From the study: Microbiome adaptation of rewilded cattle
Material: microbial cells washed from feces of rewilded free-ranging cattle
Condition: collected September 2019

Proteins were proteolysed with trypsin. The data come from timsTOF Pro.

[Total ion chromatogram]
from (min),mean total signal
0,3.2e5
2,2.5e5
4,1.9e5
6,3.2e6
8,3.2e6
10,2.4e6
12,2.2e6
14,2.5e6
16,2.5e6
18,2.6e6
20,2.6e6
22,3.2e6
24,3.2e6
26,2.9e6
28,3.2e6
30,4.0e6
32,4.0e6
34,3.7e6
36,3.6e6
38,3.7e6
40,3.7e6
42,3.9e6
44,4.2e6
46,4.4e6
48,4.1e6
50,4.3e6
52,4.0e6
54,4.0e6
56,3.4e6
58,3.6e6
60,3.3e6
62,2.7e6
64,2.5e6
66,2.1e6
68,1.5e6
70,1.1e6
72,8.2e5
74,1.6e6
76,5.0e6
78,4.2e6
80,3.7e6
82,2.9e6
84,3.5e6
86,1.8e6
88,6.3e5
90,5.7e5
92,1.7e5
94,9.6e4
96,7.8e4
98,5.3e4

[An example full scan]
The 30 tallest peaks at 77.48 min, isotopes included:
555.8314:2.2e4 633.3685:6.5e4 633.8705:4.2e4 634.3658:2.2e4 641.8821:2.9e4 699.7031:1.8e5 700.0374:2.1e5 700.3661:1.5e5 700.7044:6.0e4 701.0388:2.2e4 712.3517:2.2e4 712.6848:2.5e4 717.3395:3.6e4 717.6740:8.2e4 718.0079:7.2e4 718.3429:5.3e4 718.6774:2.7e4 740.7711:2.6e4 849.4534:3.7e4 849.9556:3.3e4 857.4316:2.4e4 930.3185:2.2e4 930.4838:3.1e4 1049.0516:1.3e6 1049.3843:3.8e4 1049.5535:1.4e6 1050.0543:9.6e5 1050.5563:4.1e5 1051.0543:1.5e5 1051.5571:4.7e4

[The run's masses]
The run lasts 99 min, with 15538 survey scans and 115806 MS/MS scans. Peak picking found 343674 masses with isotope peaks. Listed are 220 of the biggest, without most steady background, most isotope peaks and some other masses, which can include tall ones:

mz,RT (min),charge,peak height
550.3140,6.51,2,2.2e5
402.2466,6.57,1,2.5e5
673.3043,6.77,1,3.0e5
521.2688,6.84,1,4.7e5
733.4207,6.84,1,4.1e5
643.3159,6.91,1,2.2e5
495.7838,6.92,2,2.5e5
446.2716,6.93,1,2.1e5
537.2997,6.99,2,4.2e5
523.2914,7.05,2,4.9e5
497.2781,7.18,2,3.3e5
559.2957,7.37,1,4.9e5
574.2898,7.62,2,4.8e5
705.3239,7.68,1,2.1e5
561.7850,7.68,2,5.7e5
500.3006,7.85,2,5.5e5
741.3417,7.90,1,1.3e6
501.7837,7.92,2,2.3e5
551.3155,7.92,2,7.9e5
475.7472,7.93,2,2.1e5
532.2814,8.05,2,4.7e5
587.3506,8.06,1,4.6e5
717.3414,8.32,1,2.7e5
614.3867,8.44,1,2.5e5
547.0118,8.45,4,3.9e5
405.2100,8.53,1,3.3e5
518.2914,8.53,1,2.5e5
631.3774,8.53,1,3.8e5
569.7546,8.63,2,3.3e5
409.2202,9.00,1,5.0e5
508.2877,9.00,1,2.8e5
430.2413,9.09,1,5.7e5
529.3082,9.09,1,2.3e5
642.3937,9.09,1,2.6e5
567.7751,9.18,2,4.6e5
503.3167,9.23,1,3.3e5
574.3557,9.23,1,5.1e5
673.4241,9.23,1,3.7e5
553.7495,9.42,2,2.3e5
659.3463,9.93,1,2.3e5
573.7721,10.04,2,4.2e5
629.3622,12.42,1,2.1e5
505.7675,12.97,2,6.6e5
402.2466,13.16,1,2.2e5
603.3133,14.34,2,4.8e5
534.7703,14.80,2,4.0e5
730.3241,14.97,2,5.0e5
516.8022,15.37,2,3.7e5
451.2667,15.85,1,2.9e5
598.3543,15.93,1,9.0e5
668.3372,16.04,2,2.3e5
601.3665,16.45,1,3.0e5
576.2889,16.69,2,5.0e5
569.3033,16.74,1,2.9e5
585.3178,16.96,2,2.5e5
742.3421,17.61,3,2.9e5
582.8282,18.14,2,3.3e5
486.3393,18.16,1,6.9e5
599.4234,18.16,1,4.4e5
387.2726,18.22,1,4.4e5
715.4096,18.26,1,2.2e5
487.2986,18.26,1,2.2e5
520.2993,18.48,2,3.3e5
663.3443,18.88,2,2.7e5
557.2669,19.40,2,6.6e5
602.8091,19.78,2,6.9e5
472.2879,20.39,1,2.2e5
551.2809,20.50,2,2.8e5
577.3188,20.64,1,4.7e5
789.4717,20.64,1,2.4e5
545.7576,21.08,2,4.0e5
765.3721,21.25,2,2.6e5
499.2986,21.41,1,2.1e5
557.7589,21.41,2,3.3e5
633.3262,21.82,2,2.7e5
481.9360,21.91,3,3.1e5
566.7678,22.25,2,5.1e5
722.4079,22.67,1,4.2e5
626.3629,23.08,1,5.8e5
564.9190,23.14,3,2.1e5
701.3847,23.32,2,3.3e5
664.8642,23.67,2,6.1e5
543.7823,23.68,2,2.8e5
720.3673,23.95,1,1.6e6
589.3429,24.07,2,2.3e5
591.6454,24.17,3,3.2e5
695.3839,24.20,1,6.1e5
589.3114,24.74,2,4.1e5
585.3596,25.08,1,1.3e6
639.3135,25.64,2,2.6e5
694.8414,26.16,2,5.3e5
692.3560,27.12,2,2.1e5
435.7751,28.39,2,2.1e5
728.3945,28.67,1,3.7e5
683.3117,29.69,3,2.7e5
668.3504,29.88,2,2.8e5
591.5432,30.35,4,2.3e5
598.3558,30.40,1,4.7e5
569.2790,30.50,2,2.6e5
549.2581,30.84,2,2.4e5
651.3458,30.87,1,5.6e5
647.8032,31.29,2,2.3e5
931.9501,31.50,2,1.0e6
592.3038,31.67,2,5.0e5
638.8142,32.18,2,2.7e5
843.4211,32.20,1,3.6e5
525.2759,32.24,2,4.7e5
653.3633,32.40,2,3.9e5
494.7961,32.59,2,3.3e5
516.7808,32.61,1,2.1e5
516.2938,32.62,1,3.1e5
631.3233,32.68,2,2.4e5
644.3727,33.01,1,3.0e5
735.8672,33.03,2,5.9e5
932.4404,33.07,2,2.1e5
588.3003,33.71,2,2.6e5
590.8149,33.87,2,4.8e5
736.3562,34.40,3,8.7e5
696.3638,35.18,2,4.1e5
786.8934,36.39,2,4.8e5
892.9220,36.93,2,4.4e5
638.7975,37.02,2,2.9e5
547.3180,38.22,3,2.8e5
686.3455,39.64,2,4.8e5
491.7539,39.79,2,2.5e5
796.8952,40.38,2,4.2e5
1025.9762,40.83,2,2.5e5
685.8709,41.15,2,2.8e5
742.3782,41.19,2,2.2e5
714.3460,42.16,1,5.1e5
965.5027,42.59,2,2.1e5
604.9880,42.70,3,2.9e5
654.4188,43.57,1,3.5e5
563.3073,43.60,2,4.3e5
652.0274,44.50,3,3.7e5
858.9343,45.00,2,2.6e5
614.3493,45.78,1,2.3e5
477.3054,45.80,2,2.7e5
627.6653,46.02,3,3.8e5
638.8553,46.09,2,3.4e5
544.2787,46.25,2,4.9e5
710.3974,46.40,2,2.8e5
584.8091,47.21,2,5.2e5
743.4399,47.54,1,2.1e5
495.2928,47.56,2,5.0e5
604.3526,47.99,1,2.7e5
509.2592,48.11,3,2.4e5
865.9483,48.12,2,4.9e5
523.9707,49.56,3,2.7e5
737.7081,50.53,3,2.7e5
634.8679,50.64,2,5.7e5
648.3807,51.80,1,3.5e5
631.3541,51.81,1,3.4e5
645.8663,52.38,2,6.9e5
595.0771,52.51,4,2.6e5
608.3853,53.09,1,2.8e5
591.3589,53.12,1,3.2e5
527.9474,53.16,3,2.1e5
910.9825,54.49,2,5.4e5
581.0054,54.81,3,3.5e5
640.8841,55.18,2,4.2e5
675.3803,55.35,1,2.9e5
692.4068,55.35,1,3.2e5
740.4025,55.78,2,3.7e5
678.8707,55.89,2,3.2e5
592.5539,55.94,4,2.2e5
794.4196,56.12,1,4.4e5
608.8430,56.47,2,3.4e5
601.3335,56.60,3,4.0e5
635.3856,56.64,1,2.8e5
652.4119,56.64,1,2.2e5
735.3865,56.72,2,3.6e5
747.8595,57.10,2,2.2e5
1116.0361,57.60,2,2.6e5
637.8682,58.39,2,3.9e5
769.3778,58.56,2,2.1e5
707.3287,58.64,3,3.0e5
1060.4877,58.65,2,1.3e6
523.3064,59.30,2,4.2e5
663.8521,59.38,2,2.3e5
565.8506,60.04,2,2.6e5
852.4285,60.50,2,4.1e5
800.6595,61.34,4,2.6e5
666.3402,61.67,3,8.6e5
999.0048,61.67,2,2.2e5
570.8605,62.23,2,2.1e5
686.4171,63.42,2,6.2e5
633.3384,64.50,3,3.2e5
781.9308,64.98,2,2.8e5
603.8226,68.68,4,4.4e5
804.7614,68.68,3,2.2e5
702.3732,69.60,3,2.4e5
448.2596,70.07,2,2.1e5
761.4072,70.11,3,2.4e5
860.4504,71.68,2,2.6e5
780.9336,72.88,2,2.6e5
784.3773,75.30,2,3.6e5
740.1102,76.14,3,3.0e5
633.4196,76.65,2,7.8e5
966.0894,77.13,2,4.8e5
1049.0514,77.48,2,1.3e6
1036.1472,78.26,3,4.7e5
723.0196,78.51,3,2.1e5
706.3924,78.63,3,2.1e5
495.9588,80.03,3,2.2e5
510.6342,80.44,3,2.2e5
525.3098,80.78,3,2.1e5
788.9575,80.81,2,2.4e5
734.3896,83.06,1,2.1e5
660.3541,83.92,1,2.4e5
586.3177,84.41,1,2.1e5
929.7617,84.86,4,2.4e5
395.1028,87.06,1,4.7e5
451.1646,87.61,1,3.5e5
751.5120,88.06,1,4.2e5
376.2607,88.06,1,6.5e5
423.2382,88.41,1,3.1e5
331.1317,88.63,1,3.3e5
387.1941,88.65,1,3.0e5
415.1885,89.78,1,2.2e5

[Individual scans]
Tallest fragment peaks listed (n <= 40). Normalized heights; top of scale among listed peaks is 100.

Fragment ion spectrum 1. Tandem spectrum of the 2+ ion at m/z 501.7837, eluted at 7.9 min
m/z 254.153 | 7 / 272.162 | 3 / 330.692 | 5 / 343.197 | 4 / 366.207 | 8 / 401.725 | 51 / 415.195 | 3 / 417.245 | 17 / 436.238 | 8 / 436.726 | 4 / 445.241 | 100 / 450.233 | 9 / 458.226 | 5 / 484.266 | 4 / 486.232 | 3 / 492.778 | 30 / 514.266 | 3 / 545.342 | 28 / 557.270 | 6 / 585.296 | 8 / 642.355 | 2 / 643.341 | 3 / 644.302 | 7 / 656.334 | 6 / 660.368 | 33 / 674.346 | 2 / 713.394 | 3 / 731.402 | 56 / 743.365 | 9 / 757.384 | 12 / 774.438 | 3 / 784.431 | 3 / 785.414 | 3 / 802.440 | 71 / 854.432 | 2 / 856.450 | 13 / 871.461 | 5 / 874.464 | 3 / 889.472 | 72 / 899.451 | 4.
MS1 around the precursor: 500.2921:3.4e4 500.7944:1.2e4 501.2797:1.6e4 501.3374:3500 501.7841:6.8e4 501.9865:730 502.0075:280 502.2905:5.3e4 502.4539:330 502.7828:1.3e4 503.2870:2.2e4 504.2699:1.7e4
Possible sequences:
1) LSAADKGNVK 99%
Protein: Hemoglobin subunit alpha (HBA, P01966) (or a close relative)
Annotated peaks: 254.15 b3-H2O, 272.16 b3, 330.69 y6^2, 343.20 b4, 366.21 y7^2, 401.73 y8^2, 415.20 internal DKGN, 417.25 y4, 436.24 y9-H2O^2, 436.73 y9-NH3^2, 445.24 y9^2, 458.23 b5, 492.78 p-H2O^2, 545.34 y5, 642.36 y6-H2O, 643.34 b7, 660.37 y6, 713.39 y7-H2O, 731.40 y7, 757.38 b8, 784.43 y8-H2O, 785.41 y8-NH3, 802.44 y8, 856.45 b9, 871.46 y9-H2O, 889.47 y9

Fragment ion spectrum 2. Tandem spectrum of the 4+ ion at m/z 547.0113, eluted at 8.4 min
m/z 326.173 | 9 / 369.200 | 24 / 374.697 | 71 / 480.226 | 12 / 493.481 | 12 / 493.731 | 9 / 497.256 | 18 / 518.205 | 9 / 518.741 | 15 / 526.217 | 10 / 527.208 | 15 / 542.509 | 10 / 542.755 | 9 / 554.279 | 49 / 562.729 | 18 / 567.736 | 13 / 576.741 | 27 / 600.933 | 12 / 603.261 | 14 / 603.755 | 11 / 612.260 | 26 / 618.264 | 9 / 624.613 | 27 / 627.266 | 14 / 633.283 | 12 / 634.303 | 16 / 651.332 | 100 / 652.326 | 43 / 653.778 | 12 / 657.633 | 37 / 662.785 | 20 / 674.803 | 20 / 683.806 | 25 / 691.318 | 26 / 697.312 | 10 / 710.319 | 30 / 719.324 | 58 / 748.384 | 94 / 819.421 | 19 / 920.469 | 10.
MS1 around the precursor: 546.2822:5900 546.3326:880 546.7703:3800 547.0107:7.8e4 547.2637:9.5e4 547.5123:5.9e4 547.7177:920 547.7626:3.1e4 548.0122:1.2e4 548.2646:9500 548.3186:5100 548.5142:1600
Possible sequences:
1) LTVASHEEM(+15.99)HNTAPPGQGHR 99%
Protein: Protein S100-A9 (S100A9, P28783)
Annotated peaks: 326.17 y6^2, 369.20 y3, 374.70 y7^2, 493.48 y18^4, 493.73 y18^4+i, 497.26 y4, 518.74 y19^4, 542.51 p-H2O^4, 542.76 p-NH3^4, 554.28 y5, 600.93 y16^3, 624.61 y17^3, 633.28 b11^2, 634.30 y6-NH3, 651.33 y6, 657.63 y18^3, 674.80 b12-H2O^2, 683.81 b12^2, 691.32 y19^3, 710.32 b13-H2O^2, 719.32 b13^2, 748.38 y7, 819.42 y8, 920.47 y9

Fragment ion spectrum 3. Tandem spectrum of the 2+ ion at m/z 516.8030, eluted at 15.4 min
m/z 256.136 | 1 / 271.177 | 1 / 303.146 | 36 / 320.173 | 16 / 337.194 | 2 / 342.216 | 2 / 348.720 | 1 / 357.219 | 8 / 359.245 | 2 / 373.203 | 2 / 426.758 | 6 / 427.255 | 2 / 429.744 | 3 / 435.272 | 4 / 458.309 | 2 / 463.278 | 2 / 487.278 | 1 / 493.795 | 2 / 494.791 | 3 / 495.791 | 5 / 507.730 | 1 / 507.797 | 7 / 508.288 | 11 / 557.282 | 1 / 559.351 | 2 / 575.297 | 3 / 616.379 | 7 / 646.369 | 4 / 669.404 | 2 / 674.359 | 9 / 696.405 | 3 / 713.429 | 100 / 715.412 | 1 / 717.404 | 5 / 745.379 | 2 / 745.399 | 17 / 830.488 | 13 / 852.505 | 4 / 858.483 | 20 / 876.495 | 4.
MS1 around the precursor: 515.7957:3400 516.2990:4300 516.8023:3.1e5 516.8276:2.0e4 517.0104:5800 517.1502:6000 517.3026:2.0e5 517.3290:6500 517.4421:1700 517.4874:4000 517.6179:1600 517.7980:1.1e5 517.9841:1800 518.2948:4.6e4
Possible sequences:
1) YRPGTVALR 99%
Protein: Histone H3.3C (H3-5, A5PK61) (or a close relative)
Annotated peaks: 271.18 y2-NH3, 303.15 b2-NH3, 320.17 b2, 342.22 y3-NH3, 357.22 y7^2, 359.25 y3, 373.20 b7^2, 426.76 y8-NH3^2, 429.74 b8^2, 435.27 y8^2, 458.31 y4, 507.80 p-H2O^2, 508.29 p-NH3^2, 557.28 b5-H2O, 559.35 y5, 575.30 b5, 616.38 y6, 646.37 a6, 674.36 b6, 696.41 y7-NH3, 713.43 y7, 717.40 a7, 745.40 b7, 830.49 a8, 852.51 y8-NH3, 858.48 b8

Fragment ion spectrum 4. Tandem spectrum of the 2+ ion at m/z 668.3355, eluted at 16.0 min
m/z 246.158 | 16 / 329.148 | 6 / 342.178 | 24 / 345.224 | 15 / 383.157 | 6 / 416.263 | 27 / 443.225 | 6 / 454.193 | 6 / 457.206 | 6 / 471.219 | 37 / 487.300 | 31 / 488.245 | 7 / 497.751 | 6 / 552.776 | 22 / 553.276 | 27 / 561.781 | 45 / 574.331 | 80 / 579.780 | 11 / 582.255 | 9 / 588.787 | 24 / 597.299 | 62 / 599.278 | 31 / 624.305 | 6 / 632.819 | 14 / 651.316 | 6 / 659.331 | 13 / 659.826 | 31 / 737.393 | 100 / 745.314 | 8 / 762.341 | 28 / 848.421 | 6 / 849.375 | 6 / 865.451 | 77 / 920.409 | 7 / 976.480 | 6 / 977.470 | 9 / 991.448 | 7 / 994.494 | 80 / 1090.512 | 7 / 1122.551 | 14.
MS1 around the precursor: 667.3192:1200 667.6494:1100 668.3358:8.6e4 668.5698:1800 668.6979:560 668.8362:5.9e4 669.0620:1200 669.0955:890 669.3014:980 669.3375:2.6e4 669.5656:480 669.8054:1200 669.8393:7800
Possible sequences:
1) AAAQEQYSAAVAR 99%
Protein: Inter-alpha-trypsin inhibitor heavy chain H4 (ITIH4, Q3T052)
Annotated peaks: 246.16 y2, 329.15 internal AQE, 342.18 b4, 345.22 y3, 416.26 y4, 443.23 a5, 454.19 b5-NH3, 457.21 internal AQEQ, 471.22 b5, 487.30 y5, 497.75 y9^2, 552.78 y10-H2O^2, 553.28 y10-H2O^2+i, 561.78 y10^2, 574.33 y6, 582.26 b6-NH3, 588.79 y11-NH3^2, 597.30 y11^2, 599.28 b6, 624.31 y12-NH3^2, 632.82 y12^2, 659.33 p-H2O^2, 659.83 p-NH3^2, 737.39 y7, 745.31 b7-NH3, 762.34 b7, 848.42 y8-NH3, 849.38 b8, 865.45 y8, 920.41 b9, 976.48 y9-H2O, 977.47 y9-NH3, 991.45 b10, 994.49 y9, 1090.51 b11, 1122.55 y10

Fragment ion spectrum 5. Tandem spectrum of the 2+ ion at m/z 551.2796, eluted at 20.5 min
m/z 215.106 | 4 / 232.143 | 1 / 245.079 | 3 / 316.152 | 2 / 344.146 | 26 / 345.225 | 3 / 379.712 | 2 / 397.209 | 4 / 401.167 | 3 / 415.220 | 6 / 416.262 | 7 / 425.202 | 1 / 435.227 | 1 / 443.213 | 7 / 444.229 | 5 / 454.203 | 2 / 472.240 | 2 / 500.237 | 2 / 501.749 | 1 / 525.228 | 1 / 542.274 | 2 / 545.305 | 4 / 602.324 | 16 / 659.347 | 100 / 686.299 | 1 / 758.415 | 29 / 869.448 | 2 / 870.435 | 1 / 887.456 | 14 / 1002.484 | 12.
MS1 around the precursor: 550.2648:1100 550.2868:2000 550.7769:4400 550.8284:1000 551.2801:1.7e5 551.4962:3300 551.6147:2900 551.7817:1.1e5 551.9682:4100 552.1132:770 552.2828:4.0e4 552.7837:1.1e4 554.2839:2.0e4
Possible sequences:
1) VDEVGGEALGR 99%
Protein: Hemoglobin subunit beta (HBB, P02070) (or a close relative)
Annotated peaks: 215.11 b2, 232.14 y2, 245.08 internal DE, 316.15 a3, 344.15 b3, 345.23 y3, 379.71 y8^2, 401.17 internal DEVG, 415.22 a4, 416.26 y4, 425.20 b4-H2O, 435.23 y9-H2O^2, 443.21 b4, 444.23 y9^2, 472.24 a5, 500.24 b5, 501.75 y10^2, 542.27 p-H2O^2, 545.31 y5, 602.32 y6, 659.35 y7, 686.30 b7, 758.42 y8, 869.45 y9-H2O, 887.46 y9, 1002.48 y10

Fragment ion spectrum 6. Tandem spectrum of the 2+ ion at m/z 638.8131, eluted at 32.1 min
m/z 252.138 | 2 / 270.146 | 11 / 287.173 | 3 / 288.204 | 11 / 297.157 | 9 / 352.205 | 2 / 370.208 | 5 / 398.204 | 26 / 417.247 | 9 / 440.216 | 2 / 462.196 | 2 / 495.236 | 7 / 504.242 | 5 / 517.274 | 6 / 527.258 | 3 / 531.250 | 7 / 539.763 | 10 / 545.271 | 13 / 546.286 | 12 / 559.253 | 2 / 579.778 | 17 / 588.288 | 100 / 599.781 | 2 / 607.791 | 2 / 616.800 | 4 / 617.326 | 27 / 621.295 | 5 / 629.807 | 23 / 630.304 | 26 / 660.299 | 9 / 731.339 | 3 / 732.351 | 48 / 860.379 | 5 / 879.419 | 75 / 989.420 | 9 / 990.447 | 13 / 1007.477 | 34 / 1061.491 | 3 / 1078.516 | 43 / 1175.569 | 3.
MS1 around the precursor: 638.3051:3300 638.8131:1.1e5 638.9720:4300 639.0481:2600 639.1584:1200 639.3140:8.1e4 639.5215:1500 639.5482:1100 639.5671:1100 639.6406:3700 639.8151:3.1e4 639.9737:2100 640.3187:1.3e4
Possible sequences:
1) TPAQFDAEELR 99%
Protein: Annexin A1 (ANXA1, P46193)
Annotated peaks: 252.14 b3-H2O, 270.15 b3, 288.20 y2, 297.16 internal PAQ, 370.21 a4, 398.20 b4, 417.25 y3, 440.22 y7^2, 462.20 internal AQFD, 495.24 y8-H2O^2, 504.24 y8^2, 517.27 a5, 527.26 b5-H2O, 531.25 y9-NH3^2, 539.76 y9^2, 545.27 b5, 546.29 y4, 559.25 internal PAQFD, 579.78 y10-NH3^2, 588.29 y10^2, 617.33 y5, 629.81 p-H2O^2, 630.30 p-NH3^2, 660.30 b6, 731.34 b7, 732.35 y6, 860.38 b8, 879.42 y7, 989.42 b9, 990.45 y8-NH3, 1007.48 y8, 1061.49 y9-NH3, 1078.52 y9, 1175.57 y10

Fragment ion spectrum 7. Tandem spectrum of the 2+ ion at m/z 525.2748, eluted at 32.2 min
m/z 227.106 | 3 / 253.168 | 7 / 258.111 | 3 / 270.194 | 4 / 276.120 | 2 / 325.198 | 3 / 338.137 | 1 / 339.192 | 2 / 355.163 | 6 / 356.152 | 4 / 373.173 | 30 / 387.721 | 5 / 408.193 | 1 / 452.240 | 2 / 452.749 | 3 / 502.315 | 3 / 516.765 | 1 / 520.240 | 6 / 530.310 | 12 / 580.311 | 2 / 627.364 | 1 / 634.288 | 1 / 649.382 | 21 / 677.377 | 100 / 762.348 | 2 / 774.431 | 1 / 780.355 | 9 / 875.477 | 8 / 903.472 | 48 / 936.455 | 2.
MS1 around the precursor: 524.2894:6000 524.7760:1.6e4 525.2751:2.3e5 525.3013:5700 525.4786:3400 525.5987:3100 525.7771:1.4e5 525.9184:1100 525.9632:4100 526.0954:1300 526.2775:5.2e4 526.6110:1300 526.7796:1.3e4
Possible sequences:
1) IRPYFPEQ 99%
Protein: Fibrinogen beta chain (FGB, P02676)
Annotated peaks: 253.17 b2-NH3, 258.11 y2-H2O, 270.19 b2, 276.12 y2, 339.19 b5^2, 355.16 y3-H2O, 373.17 y3, 387.72 b6^2, 408.19 internal PYF, 452.24 b7^2, 502.32 a4, 516.77 p-NH3^2, 520.24 y4, 530.31 b4, 634.29 internal PYFPE, 649.38 a5, 677.38 b5, 762.35 y6-H2O, 774.43 b6, 780.36 y6, 875.48 a7, 903.47 b7, 936.46 y7

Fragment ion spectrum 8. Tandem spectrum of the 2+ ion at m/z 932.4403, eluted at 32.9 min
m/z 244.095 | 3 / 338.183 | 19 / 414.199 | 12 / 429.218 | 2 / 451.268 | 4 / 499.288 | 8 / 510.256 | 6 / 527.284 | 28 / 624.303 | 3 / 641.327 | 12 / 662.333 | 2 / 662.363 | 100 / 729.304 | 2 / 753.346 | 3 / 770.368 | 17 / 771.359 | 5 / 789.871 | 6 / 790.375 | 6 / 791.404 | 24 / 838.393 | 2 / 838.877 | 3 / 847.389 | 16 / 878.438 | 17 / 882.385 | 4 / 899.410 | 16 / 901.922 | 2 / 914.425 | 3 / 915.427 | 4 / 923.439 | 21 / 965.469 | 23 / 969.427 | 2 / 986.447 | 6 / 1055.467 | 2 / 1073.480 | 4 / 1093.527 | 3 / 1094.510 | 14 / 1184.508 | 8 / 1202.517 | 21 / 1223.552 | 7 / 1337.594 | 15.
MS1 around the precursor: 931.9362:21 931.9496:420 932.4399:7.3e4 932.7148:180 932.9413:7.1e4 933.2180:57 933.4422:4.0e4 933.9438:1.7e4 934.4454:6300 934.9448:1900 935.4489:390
Possible sequences:
1) AVDQLNEQ(+0.98)SSEPNIYR 95%
Protein: Cathelicidin-1 (CATHL1, P22226)
Annotated peaks: 244.10 internal DQ, 338.18 y2, 414.20 b4, 451.27 y3, 499.29 a5, 510.26 b5-NH3, 527.28 b5, 624.30 b6-NH3, 641.33 b6, 662.36 y5, 753.35 b7-NH3, 770.37 b7, 789.87 y13^2, 790.38 y13^2+i, 791.40 y6, 838.88 y14-NH3^2, 847.39 y14^2, 878.44 y7, 882.39 b8-NH3, 899.41 b8, 923.44 p-H2O^2, 965.47 y8, 969.43 b9-NH3, 986.45 b9, 1055.47 b10-H2O, 1073.48 b10, 1094.51 y9, 1184.51 b11-H2O, 1202.52 b11, 1223.55 y10, 1337.59 y11

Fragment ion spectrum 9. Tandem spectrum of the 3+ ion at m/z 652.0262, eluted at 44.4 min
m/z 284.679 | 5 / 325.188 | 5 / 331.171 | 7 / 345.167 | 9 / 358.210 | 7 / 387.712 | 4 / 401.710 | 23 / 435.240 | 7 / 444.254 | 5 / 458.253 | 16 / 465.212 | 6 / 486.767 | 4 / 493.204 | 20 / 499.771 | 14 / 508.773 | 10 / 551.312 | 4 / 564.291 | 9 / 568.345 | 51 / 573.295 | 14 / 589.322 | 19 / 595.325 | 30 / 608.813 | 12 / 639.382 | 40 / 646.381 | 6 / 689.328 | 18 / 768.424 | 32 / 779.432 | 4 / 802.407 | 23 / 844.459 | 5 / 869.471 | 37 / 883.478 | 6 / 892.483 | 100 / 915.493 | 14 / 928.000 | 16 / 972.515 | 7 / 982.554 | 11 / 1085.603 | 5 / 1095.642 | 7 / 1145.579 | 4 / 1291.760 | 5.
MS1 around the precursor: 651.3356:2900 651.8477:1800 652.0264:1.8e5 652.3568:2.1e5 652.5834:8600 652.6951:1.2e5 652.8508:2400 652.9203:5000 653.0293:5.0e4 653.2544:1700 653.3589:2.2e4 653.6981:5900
Possible sequences:
1) VAPEEHPVLLTEAPLNPK 99%
Protein: Actin, cytoplasmic 2 (ACTG1, P63258) (or a close relative)
Annotated peaks: 284.68 y5^2, 325.19 internal PLN, 358.21 y3, 435.24 y8^2, 493.20 internal PEEH, 551.31 y5-NH3, 568.35 y5, 595.33 y16^3, 639.38 y6, 646.38 y12^2, 689.33 internal PEEHPV, 768.42 y7, 779.43 y14^2, 869.47 y8, 883.48 y16-H2O^2, 892.48 y16^2, 928.00 y17^2, 972.52 b9, 982.55 y9, 1085.60 b10, 1095.64 y10, 1291.76 y12

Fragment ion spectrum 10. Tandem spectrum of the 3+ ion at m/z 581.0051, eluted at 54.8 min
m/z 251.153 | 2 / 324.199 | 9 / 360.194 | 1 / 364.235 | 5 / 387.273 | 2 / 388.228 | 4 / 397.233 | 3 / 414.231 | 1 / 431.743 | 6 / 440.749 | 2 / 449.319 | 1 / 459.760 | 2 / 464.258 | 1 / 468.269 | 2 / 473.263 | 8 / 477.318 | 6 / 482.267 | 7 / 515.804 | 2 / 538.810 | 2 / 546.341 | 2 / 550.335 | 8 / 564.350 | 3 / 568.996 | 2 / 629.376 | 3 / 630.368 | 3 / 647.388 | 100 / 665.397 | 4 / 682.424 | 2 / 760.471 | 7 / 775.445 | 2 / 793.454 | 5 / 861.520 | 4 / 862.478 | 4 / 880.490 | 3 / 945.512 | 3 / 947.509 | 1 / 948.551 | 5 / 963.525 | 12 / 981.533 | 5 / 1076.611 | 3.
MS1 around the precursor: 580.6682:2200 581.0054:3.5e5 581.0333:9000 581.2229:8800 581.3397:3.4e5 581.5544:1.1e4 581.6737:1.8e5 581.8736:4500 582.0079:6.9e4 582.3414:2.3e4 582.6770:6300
Possible sequences:
1) IHLISTQSTIPYVLR 99%
Protein: Fibrinogen gamma chain (FGG, F1MGU7)
Annotated peaks: 251.15 b2, 324.20 y5^2, 360.19 internal PYV, 364.24 b3, 387.27 y3, 388.23 b7-H2O^2, 397.23 b7^2, 431.74 b8-H2O^2, 440.75 b8^2, 477.32 b4, 482.27 b9-H2O^2, 538.81 y9^2, 546.34 b5-H2O, 550.34 y4, 564.35 b5, 630.37 y5-NH3, 647.39 y5, 665.40 b6, 760.47 y6, 775.45 b7-H2O, 793.45 b7, 861.52 y7, 862.48 b8-H2O, 880.49 b8, 948.55 y8, 963.53 b9-H2O, 981.53 b9, 1076.61 y9

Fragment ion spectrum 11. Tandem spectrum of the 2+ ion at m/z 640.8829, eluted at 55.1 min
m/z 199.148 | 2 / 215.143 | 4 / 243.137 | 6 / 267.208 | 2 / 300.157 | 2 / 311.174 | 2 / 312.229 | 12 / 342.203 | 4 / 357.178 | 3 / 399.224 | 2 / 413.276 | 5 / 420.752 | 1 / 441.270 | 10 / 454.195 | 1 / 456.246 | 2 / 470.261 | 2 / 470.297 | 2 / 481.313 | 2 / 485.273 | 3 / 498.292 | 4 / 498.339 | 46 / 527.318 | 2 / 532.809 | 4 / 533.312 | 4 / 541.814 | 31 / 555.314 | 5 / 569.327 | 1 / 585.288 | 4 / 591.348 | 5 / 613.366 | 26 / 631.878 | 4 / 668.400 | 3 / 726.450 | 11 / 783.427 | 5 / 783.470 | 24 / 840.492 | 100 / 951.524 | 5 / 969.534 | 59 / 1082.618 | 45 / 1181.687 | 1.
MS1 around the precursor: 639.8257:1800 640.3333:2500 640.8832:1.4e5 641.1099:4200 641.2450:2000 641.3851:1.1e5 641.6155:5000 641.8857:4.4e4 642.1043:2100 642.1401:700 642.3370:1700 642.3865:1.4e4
Possible sequences:
1) VVLEGGIDPILR 99%
Protein: Myeloperoxidase (MPO, A6QPT4)
Annotated peaks: 300.16 internal LEG, 312.23 b3, 342.20 internal VLE, 357.18 internal LEGG, 399.22 internal VLEG, 413.28 a4, 420.75 y8^2, 441.27 b4, 470.30 a5, 481.31 y4-NH3, 485.27 y9^2, 498.29 b5, 498.34 y4, 527.32 a6, 532.81 y10-H2O^2, 533.31 y10-H2O^2+i, 541.81 y10^2, 555.31 b6, 591.35 y11^2, 613.37 y5, 631.88 p-H2O^2, 668.40 b7, 726.45 y6, 783.43 b8, 783.47 y7, 840.49 y8, 951.52 y9-H2O, 969.53 y9, 1082.62 y10, 1181.69 y11

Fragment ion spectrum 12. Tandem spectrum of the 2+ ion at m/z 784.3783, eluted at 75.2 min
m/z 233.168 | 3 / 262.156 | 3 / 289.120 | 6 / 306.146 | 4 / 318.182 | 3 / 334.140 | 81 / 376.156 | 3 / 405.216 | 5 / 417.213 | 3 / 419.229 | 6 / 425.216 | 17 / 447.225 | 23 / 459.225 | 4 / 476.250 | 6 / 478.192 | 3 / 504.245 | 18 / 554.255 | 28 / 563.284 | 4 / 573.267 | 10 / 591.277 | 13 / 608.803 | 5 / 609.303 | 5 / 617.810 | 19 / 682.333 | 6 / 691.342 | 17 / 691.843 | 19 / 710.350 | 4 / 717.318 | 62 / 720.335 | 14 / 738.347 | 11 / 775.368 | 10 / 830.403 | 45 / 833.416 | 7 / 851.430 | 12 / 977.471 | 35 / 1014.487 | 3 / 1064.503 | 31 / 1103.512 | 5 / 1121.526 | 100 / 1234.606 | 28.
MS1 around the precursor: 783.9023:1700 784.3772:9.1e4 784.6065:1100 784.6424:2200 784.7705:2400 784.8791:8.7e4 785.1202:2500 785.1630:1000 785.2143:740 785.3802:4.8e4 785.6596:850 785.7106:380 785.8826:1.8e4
Possible sequences:
1) DAFLGSFLYEYSR 99%
Protein: Albumin (ALB, P02769)
Annotated peaks: 306.15 a3, 318.18 internal FLG, 334.14 b3, 419.23 a4, 425.22 y3, 447.23 b4, 476.25 a5, 504.25 b5, 554.26 y4, 563.28 a6, 573.27 b6-H2O, 591.28 b6, 608.80 y10-H2O^2, 609.30 y10-H2O^2+i, 617.81 y10^2, 682.33 y11-H2O^2, 691.34 y11^2, 691.84 y11^2+i, 710.35 a7, 717.32 y5, 720.34 b7-H2O, 738.35 b7, 775.37 p-H2O^2, 830.40 y6, 833.42 b8-H2O, 851.43 b8, 977.47 y7, 1014.49 b9, 1064.50 y8, 1103.51 y9-H2O, 1121.53 y9, 1234.61 y10

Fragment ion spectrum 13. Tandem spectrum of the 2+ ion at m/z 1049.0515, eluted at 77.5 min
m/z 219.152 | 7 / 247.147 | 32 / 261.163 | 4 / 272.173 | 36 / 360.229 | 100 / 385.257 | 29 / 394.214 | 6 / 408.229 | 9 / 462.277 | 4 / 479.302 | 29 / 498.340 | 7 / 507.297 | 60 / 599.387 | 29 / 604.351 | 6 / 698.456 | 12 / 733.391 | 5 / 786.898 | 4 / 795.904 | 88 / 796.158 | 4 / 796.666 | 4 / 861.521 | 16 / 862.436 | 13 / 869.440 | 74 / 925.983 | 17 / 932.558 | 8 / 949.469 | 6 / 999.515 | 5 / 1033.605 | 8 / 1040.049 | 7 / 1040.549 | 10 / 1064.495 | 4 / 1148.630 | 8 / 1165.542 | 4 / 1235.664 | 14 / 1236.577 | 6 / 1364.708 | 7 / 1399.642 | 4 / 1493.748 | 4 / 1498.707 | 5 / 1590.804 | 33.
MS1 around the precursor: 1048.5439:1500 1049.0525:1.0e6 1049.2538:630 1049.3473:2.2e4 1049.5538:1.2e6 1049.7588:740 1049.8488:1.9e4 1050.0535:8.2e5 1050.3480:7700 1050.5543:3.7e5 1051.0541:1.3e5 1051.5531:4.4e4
Possible sequences:
1) VFIFPEQ(+0.98)SDTAYVTLIPR 99%
Protein: Mucosal pentraxin (MPTX, Q3T166)
Annotated peaks: 219.15 a2, 247.15 b2, 272.17 y2, 360.23 b3, 385.26 y3, 408.23 internal FIF, 479.30 a4, 498.34 y4, 507.30 b4, 599.39 y5, 604.35 b5, 698.46 y6, 733.39 b6, 786.90 y14-H2O^2, 795.90 y14^2, 861.52 y7, 862.44 b7, 869.44 y15^2, 925.98 y16^2, 932.56 y8, 949.47 b8, 999.52 y17^2, 1033.61 y9, 1040.05 p-H2O^2, 1040.55 p-H2O^2+i, 1064.50 b9, 1148.63 y10, 1165.54 b10, 1235.66 y11, 1236.58 b11, 1364.71 y12, 1399.64 b12, 1493.75 y13, 1498.71 b13, 1590.80 y14

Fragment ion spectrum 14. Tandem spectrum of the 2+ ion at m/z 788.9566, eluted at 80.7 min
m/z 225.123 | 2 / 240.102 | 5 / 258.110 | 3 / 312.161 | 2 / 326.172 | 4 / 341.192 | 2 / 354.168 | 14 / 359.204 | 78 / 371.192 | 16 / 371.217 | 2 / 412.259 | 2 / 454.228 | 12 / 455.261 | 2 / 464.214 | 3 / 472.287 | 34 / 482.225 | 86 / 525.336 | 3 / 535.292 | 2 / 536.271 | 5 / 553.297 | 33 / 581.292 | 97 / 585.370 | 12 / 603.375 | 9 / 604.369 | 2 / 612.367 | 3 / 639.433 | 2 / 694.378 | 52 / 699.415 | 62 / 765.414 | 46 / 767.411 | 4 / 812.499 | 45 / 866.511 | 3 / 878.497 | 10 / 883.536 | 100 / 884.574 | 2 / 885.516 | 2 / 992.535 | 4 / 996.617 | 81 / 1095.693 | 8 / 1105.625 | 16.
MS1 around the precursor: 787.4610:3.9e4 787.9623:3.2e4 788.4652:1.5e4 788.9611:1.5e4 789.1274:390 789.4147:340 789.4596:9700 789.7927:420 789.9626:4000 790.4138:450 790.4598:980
Possible sequences:
1) (-17.03)-QLEQVIAINLLPSR 99%
Protein: Fibrinogen alpha chain (FGA, P02672)
Annotated peaks: 225.12 b2, 258.11 internal EQ, 326.17 a3, 341.19 y3-H2O, 354.17 b3, 359.20 y3, 371.19 internal LEQ, 454.23 a4, 455.26 y4-NH3, 464.21 b4-H2O, 472.29 y4, 482.23 b4, 553.30 a5, 581.29 b5, 585.37 y5, 603.38 y11-H2O^2, 694.38 b6, 699.42 y6, 765.41 b7, 812.50 y7, 866.51 y8-NH3, 878.50 b8, 883.54 y8, 992.54 b9, 996.62 y9, 1095.69 y10, 1105.63 b10

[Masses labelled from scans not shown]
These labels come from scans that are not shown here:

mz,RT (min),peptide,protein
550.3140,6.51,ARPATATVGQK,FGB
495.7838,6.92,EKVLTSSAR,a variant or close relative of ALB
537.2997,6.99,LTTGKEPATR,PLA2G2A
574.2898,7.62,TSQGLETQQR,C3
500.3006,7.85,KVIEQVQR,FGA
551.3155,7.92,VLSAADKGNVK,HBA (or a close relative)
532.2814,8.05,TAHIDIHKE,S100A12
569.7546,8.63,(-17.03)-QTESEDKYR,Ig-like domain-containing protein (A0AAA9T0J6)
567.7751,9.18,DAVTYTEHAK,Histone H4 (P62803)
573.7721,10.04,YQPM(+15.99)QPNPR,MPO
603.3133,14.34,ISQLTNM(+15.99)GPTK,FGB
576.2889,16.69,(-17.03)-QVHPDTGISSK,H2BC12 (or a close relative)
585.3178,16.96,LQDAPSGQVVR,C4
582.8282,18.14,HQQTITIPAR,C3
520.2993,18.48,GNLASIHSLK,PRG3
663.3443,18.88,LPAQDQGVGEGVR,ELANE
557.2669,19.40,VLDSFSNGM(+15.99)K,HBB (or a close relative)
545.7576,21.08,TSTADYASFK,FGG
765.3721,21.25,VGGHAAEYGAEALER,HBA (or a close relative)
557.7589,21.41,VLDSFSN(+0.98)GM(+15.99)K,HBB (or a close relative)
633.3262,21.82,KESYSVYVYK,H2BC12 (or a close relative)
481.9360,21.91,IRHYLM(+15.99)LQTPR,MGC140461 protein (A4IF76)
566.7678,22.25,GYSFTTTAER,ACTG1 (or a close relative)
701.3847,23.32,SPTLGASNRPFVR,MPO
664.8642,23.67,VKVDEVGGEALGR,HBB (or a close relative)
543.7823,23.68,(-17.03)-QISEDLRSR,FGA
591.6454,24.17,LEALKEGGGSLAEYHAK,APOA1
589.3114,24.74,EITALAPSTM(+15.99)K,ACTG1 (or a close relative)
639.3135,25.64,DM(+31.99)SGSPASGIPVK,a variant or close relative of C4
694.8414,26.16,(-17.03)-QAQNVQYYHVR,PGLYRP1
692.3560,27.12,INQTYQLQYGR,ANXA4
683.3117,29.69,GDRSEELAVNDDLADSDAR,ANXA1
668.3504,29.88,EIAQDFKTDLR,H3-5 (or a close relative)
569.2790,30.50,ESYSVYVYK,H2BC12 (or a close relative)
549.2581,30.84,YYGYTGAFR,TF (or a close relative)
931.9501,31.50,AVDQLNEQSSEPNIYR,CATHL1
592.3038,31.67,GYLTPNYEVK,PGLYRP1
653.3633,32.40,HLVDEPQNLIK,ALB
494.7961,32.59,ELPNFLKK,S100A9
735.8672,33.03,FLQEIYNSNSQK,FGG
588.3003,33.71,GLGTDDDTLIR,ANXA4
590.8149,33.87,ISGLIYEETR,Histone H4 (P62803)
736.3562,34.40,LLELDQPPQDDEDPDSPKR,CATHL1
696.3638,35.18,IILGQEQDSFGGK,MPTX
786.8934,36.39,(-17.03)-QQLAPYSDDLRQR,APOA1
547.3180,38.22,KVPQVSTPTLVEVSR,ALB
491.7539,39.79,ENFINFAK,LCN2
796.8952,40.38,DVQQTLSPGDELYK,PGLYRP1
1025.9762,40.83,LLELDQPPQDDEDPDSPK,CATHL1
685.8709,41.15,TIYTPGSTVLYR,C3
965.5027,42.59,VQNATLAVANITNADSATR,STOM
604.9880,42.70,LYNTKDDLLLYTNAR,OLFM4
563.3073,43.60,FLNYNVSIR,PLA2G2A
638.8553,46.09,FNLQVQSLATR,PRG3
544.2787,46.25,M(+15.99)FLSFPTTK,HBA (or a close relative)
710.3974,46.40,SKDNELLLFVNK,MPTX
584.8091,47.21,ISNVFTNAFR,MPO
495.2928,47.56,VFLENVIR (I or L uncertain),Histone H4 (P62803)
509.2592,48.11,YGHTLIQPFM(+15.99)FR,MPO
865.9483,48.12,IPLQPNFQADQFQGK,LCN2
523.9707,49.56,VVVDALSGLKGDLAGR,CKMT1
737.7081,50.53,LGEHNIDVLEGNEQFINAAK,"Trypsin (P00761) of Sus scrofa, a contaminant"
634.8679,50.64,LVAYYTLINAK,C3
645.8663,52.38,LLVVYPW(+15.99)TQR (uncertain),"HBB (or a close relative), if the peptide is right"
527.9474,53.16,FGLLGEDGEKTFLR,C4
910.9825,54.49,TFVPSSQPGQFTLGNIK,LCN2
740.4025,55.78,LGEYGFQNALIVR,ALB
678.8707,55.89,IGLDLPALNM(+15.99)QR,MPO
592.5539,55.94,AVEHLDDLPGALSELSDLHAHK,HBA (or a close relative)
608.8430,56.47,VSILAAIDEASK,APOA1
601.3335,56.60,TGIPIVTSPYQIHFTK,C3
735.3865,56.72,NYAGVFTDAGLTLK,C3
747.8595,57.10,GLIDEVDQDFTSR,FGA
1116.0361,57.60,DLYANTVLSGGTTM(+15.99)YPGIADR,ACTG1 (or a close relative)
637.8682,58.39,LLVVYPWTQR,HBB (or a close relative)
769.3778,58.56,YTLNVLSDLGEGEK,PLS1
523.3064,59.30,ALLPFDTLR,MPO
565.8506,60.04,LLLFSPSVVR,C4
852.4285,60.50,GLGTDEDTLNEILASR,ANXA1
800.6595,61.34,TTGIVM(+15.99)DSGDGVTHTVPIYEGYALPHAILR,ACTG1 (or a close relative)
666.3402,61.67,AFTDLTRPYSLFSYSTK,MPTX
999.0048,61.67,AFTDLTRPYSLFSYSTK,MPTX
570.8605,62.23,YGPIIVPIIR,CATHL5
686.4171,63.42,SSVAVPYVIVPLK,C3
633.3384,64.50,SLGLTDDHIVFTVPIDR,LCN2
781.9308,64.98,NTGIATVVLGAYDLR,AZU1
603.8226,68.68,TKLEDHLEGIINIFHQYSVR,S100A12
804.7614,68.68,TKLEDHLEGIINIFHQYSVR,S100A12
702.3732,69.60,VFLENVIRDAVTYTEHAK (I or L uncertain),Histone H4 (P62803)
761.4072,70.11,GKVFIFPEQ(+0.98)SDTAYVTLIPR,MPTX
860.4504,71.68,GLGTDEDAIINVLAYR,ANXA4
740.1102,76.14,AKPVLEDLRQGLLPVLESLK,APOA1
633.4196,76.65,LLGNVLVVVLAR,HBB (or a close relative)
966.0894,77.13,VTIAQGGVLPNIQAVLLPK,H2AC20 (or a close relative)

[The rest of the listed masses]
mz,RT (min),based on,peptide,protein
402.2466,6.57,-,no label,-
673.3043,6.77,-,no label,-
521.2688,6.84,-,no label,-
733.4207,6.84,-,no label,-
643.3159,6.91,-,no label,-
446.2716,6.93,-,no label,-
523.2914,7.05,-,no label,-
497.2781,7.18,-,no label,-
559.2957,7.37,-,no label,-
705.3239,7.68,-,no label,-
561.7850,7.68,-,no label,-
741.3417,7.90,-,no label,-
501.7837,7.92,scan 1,LSAADKGNVK,HBA (or a close relative)
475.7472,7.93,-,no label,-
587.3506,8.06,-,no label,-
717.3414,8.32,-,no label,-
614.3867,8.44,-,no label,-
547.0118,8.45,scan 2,LTVASHEEM(+15.99)HNTAPPGQGHR,S100A9
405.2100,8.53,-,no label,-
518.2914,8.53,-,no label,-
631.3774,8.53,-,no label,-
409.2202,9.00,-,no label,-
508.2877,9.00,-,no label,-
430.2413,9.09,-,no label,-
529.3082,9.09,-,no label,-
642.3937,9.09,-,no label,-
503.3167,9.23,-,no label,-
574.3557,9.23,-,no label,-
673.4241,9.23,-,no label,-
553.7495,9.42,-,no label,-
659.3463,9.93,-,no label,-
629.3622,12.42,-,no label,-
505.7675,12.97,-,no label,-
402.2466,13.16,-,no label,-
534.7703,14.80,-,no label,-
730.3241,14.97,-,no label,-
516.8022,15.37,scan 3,YRPGTVALR,H3-5 (or a close relative)
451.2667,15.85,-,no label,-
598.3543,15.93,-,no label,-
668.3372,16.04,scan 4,AAAQEQYSAAVAR,ITIH4
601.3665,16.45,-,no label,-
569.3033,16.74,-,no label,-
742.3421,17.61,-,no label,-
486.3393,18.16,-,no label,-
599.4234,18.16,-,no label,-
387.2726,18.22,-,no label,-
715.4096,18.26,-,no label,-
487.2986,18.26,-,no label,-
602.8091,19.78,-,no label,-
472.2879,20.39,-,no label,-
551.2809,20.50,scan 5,VDEVGGEALGR,HBB (or a close relative)
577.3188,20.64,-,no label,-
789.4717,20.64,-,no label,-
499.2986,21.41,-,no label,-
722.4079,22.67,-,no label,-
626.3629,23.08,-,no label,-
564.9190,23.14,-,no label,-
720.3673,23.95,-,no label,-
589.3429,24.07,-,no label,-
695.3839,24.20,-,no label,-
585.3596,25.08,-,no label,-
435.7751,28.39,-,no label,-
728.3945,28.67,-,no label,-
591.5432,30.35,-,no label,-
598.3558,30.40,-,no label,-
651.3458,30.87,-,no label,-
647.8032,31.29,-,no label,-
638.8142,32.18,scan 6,TPAQFDAEELR,ANXA1
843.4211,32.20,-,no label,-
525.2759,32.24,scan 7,IRPYFPEQ,FGB
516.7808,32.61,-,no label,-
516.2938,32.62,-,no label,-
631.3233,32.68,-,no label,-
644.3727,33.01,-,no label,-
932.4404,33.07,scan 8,AVDQLNEQ(+0.98)SSEPNIYR,CATHL1
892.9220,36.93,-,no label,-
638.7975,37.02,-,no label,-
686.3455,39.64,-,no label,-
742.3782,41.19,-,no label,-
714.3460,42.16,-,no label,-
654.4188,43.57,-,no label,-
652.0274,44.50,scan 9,VAPEEHPVLLTEAPLNPK,ACTG1 (or a close relative)
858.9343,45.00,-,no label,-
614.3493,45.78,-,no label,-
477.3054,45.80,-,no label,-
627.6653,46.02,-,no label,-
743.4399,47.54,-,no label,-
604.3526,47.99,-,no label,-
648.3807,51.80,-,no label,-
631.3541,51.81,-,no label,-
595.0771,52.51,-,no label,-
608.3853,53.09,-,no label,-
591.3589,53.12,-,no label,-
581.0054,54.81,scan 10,IHLISTQSTIPYVLR,FGG
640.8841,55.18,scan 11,VVLEGGIDPILR,MPO
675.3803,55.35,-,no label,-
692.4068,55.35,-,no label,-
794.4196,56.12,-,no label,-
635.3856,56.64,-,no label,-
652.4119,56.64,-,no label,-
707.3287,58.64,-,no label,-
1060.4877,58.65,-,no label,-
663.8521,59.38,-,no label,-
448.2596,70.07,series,"likely an ethoxylated polymer, one of a series 44.026 Da apart in neutral mass",-
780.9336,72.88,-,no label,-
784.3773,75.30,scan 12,DAFLGSFLYEYSR,ALB
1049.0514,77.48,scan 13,VFIFPEQ(+0.98)SDTAYVTLIPR,MPTX
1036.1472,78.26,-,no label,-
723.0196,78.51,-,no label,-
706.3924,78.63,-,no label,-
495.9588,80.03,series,"likely an ethoxylated polymer, one of a series 44.026 Da apart in neutral mass",-
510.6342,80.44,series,"likely an ethoxylated polymer, one of a series 44.026 Da apart in neutral mass",-
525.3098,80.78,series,"likely an ethoxylated polymer, one of a series 44.026 Da apart in neutral mass",-
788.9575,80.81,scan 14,(-17.03)-QLEQVIAINLLPSR,FGA
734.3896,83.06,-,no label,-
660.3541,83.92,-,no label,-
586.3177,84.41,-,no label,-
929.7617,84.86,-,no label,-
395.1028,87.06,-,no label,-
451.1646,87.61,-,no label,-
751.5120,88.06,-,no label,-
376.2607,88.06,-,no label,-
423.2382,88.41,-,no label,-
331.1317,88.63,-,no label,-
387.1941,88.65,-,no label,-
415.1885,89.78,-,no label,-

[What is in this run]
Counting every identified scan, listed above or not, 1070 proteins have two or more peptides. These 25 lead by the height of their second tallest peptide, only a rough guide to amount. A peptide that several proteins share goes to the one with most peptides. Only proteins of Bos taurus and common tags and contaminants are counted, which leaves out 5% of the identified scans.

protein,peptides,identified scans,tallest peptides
"Cathelicidin-1 (CATHL1, P22226)",22,187,1.0e6 8.7e5 2.5e5
"Mucosal pentraxin (MPTX, Q3T166)",23,151,1.3e6 8.6e5 4.1e5
"Hemoglobin subunit beta (HBB, P02070)",42,268,7.8e5 6.9e5 6.6e5
"Complement C3 (C3, Q2UVX4)",183,977,6.2e5 5.7e5 4.8e5
"Myeloperoxidase (MPO, A6QPT4)",34,212,5.5e5 5.2e5 4.2e5
"Actin, cytoplasmic 2 (ACTG1, P63258) (or a close relative)",73,318,5.2e5 5.1e5 4.1e5
"Peptidoglycan recognition protein 1 (PGLYRP1, Q8SPP7)",16,126,5.3e5 5.0e5 4.2e5
"Lipocalin 2 (LCN2, E1B6Z6)",23,197,5.4e5 4.9e5 3.2e5
"Hemoglobin subunit alpha (HBA, P01966)",38,171,7.9e5 4.9e5 2.6e5
Histone H4 (P62803),36,158,5.0e5 4.8e5 4.6e5
"Fibrinogen beta chain (FGB, P02676)",54,236,4.8e5 4.7e5 2.2e5
"Protein S100-A12 (S100A12, P79105)",25,122,4.7e5 4.4e5 1.4e5
"Fibrinogen gamma chain (FGG, F1MGU7)",40,269,5.9e5 4.2e5 4.0e5
"Histone H2B type 1-K (H2BC12, Q2M2T1) (or a close relative)",11,47,5.0e5 4.2e5 2.7e5
"Albumin (ALB, P02769)",43,239,5.1e5 3.9e5 3.7e5
"Apolipoprotein A-I (APOA1, P15497)",56,280,4.8e5 3.4e5 3.2e5
"Protein S100-A9 (S100A9, P28783)",24,118,3.9e5 3.3e5 1.6e5
"PRG3 protein (PRG3, A4IFV9)",6,67,3.4e5 3.3e5 2.8e4
"Fibrinogen alpha chain (FGA, P02672)",45,133,5.5e5 2.8e5 2.4e5
"Histone H3.3C (H3-5, A5PK61) (or a close relative)",7,24,3.7e5 2.8e5 5.2e4
"Annexin A1 (ANXA1, P46193)",44,194,4.1e5 2.7e5 2.7e5
"Complement C4 (C4, P01030)",81,346,2.6e5 2.6e5 2.5e5
"Annexin A4 (ANXA4, P13214)",37,166,2.6e5 2.6e5 2.1e5
"Trypsin (P00761, Sus scrofa), a common contaminant",5,73,2.7e5 2.2e5 1.4e5
"STOM protein (STOM, A8E4P3)",17,128,2.3e5 2.1e5 1.6e5